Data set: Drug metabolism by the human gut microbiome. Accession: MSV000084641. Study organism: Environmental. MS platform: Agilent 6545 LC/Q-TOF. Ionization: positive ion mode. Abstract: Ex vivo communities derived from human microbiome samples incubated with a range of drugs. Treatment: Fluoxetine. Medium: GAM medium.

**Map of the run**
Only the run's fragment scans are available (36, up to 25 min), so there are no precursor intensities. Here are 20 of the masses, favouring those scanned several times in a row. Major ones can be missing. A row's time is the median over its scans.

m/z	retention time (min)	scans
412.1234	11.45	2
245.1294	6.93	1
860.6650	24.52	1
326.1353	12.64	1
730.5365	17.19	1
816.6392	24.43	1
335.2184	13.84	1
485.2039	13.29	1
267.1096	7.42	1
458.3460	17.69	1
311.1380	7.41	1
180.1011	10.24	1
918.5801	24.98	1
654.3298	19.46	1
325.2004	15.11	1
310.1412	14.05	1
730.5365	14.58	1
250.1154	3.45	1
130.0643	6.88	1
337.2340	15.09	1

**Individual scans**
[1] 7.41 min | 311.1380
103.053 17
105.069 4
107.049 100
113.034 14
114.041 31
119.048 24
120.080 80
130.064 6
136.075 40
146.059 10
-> Likely cyclo(L-Tyr-Phe), O=C1NC(Cc2ccc(O)cc2)C(=O)NC1Cc1ccccc1 or a close isomer (C18H18N2O3, [M+H]+). Likely class: Carboxylic acids and derivatives.
Peak assignments: 103.053 C8H7+ | 105.069 C8H9+ | 107.049 C7H7O+ | 113.034 C4H5N2O2+ | 119.048 C8H7O+ | 120.080 C8H10N+ | 130.064 C9H8N+ | 136.075 C8H10NO+ | 146.059 C9H8NO+

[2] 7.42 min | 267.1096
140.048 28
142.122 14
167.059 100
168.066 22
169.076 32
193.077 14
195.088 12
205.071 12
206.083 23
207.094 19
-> Likely cyclo(L-Phe-D-Pro), O=C1NC(Cc2ccccc2)C(=O)N2CCCC12 or a close isomer (C14H16N2O2, [M+Na]+). Another ion of the same compound would help confirm this.
Peak assignments: 169.076 C11H9N2+ | 195.088 C11H12N2Na+ | 205.071 C12H10N2Na+

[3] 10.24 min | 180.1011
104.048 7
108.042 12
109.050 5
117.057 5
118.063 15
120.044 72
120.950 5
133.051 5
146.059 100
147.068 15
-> Ion C10H14NO2+, likely [M+H]+ of C10H13NO2; structure open.
Peak assignments: 104.048 C7H6N+ | 120.044 C7H6NO+ | 146.059 C9H8NO+

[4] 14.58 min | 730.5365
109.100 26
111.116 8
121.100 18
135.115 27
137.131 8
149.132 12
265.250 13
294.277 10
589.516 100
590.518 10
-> phosphatidylethanolamine; PE 35:2; C40H76NO8P; [M+H]+.
Peak assignments: 109.100 C8H13+ | 111.116 C8H15+ | 121.100 C9H13+ | 135.115 C10H15+ | 137.131 C10H17+ | 149.132 C11H17+ | 265.250 C18H33O+ | 294.277 C19H36NO+ | 589.516 C38H69O4+

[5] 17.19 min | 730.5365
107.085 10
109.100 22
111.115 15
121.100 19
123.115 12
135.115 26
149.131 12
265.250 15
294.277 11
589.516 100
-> phosphatidylethanolamine; PE 35:2; C40H76NO8P; [M+H]+. Sum composition; the individual chains are not resolved.
Peak assignments: 107.085 C8H11+ | 109.100 C8H13+ | 121.100 C9H13+ | 123.115 C9H15+ | 135.115 C10H15+ | 149.131 C11H17+ | 265.250 C18H33O+ | 294.277 C19H36NO+ | 589.516 C38H69O4+

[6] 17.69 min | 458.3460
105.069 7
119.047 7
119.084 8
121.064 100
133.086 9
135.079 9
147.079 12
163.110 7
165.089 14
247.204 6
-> [M+NH4]+ of C25H44O6; best candidate, uncertain: CCCCCCCCCc1ccc(OCCOCCOCCOCCOCCO)cc1.
Possible structures for C25H44O6 [M+NH4]+ (probability): CCCCCCCCCc1ccc(OCCOCCOCCOCCOCCO)cc1: 0.64 | none of these: 0.36
Peak assignments: 105.069 C8H9+ | 119.047 C8H7O+ | 119.084 C9H11+ | 121.064 C8H9O+ | 135.079 C9H11O+ | 147.079 C10H11O+ | 163.110 C11H15O+ | 247.204 C17H27O+

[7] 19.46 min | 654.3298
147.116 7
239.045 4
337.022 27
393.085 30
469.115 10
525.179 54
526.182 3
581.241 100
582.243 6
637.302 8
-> Likely CC(C)(C)c1ccc(OP2(=O)OCC3(CO2)COP(=O)(Oc2ccc(C(C)(C)C)cc2C(C)(C)C)OC3)c(C(C)(C)C)c1 (C33H50O8P2, [M+NH4]+).
Possible structures for C33H50O8P2 [M+NH4]+ (probability): CC(C)(C)c1ccc(OP2(=O)OCC3(CO2)COP(=O)(Oc2ccc(C(C)(C)C)cc2C(C)(C)C)OC3)c(C(C)(C)C)c1: 0.72 | none of these: 0.28
Peak assignments: 147.116 C11H15+ | 393.085 C15H23O8P2+ | 469.115 C21H27O8P2+ | 525.179 C25H35O8P2+ | 581.241 C29H43O8P2+ | 637.302 C33H51O8P2+

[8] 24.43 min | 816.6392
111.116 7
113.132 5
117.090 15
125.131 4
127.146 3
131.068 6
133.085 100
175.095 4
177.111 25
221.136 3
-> [M+NH4]+ of C42H86O13; a weak lead is CCCCCCCCCCCCCCCCCCOCCOCCOCCOCCOCCOCCOCCOCCOCCOCCOCCOCCO or something close to it. Likely class: Organooxygen compounds.
Possible structures for C42H86O13 [M+NH4]+ (probability): CCCCCCCCCCCCCCCCCCOCCOCCOCCOCCOCCOCCOCCOCCOCCOCCOCCOCCO: 0.30 | none of these: 0.70
Peak assignments: 111.116 C8H15+ | 113.132 C8H17+ | 117.090 C6H13O2+ | 125.131 C9H17+ | 131.068 C6H11O3+ | 133.085 C6H13O3+ | 177.111 C8H17O4+

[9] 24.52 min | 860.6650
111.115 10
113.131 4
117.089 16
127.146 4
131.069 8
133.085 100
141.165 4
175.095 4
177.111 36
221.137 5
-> [M+NH4]+ of C44H90O14; a weak lead is CCCCCCCCCCCCCCCCCCOCCOCCOCCOCCOCCOCCOCCOCCOCCOCCOCCOCCOCCO or something close to it.
Possible structures for C44H90O14 [M+NH4]+ (probability): CCCCCCCCCCCCCCCCCCOCCOCCOCCOCCOCCOCCOCCOCCOCCOCCOCCOCCOCCO: 0.44 | none of these: 0.56
Peak assignments: 111.115 C8H15+ | 117.089 C6H13O2+ | 131.069 C6H11O3+ | 133.085 C6H13O3+ | 177.111 C8H17O4+ | 221.137 C10H21O5+

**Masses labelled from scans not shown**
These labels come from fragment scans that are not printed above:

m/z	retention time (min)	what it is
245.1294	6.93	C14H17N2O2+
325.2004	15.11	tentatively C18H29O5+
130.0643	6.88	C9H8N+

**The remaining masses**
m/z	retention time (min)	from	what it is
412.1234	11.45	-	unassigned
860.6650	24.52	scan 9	tentatively CCCCCCCCCCCCCCCCCCOCCOCCOCCOCCOCCOCCOCCOCCOCCOCCOCCOCCOCCO or an isomer, C44H90O14 [M+NH4]+, usually a lab contaminant
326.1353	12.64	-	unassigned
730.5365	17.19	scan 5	PE 35:2, C40H76NO8P [M+H]+
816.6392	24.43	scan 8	tentatively CCCCCCCCCCCCCCCCCCOCCOCCOCCOCCOCCOCCOCCOCCOCCOCCOCCOCCO or an isomer, C42H86O13 [M+NH4]+, usually a lab contaminant
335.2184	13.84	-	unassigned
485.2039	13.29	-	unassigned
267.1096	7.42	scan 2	likely cyclo(L-Phe-D-Pro) or an isomer, C14H16N2O2 [M+Na]+
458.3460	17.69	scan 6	tentatively CCCCCCCCCc1ccc(OCCOCCOCCOCCOCCO)cc1, C25H44O6 [M+NH4]+, usually a lab contaminant
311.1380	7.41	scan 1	likely cyclo(L-Tyr-Phe) or an isomer, C18H18N2O3 [M+H]+
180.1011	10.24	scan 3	probably C10H13NO2 [M+H]+
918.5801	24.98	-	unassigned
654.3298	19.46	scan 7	likely CC(C)(C)c1ccc(OP2(=O)OCC3(CO2)COP(=O)(Oc2ccc(C(C)(C)C)cc2C(C)(C)C)OC3)c(C(C)(C)C)c1, C33H50O8P2 [M+NH4]+, usually a lab contaminant
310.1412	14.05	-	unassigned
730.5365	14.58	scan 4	PE 35:2, C40H76NO8P [M+H]+
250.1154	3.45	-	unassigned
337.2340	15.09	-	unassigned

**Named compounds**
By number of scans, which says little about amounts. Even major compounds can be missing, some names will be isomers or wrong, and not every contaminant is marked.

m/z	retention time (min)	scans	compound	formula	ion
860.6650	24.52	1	tentatively CCCCCCCCCCCCCCCCCCOCCOCCOCCOCCOCCOCCOCCOCCOCCOCCOCCOCCOCCO or an isomer, usually a lab contaminant	C44H90O14	[M+NH4]+
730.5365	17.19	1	PE 35:2	C40H76NO8P	[M+H]+
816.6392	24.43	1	tentatively CCCCCCCCCCCCCCCCCCOCCOCCOCCOCCOCCOCCOCCOCCOCCOCCOCCOCCO or an isomer, usually a lab contaminant	C42H86O13	[M+NH4]+
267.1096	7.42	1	likely cyclo(L-Phe-D-Pro) or an isomer	C14H16N2O2	[M+Na]+
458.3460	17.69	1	tentatively CCCCCCCCCc1ccc(OCCOCCOCCOCCOCCO)cc1, usually a lab contaminant	C25H44O6	[M+NH4]+
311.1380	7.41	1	likely cyclo(L-Tyr-Phe) or an isomer	C18H18N2O3	[M+H]+
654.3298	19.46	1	likely CC(C)(C)c1ccc(OP2(=O)OCC3(CO2)COP(=O)(Oc2ccc(C(C)(C)C)cc2C(C)(C)C)OC3)c(C(C)(C)C)c1, usually a lab contaminant	C33H50O8P2	[M+NH4]+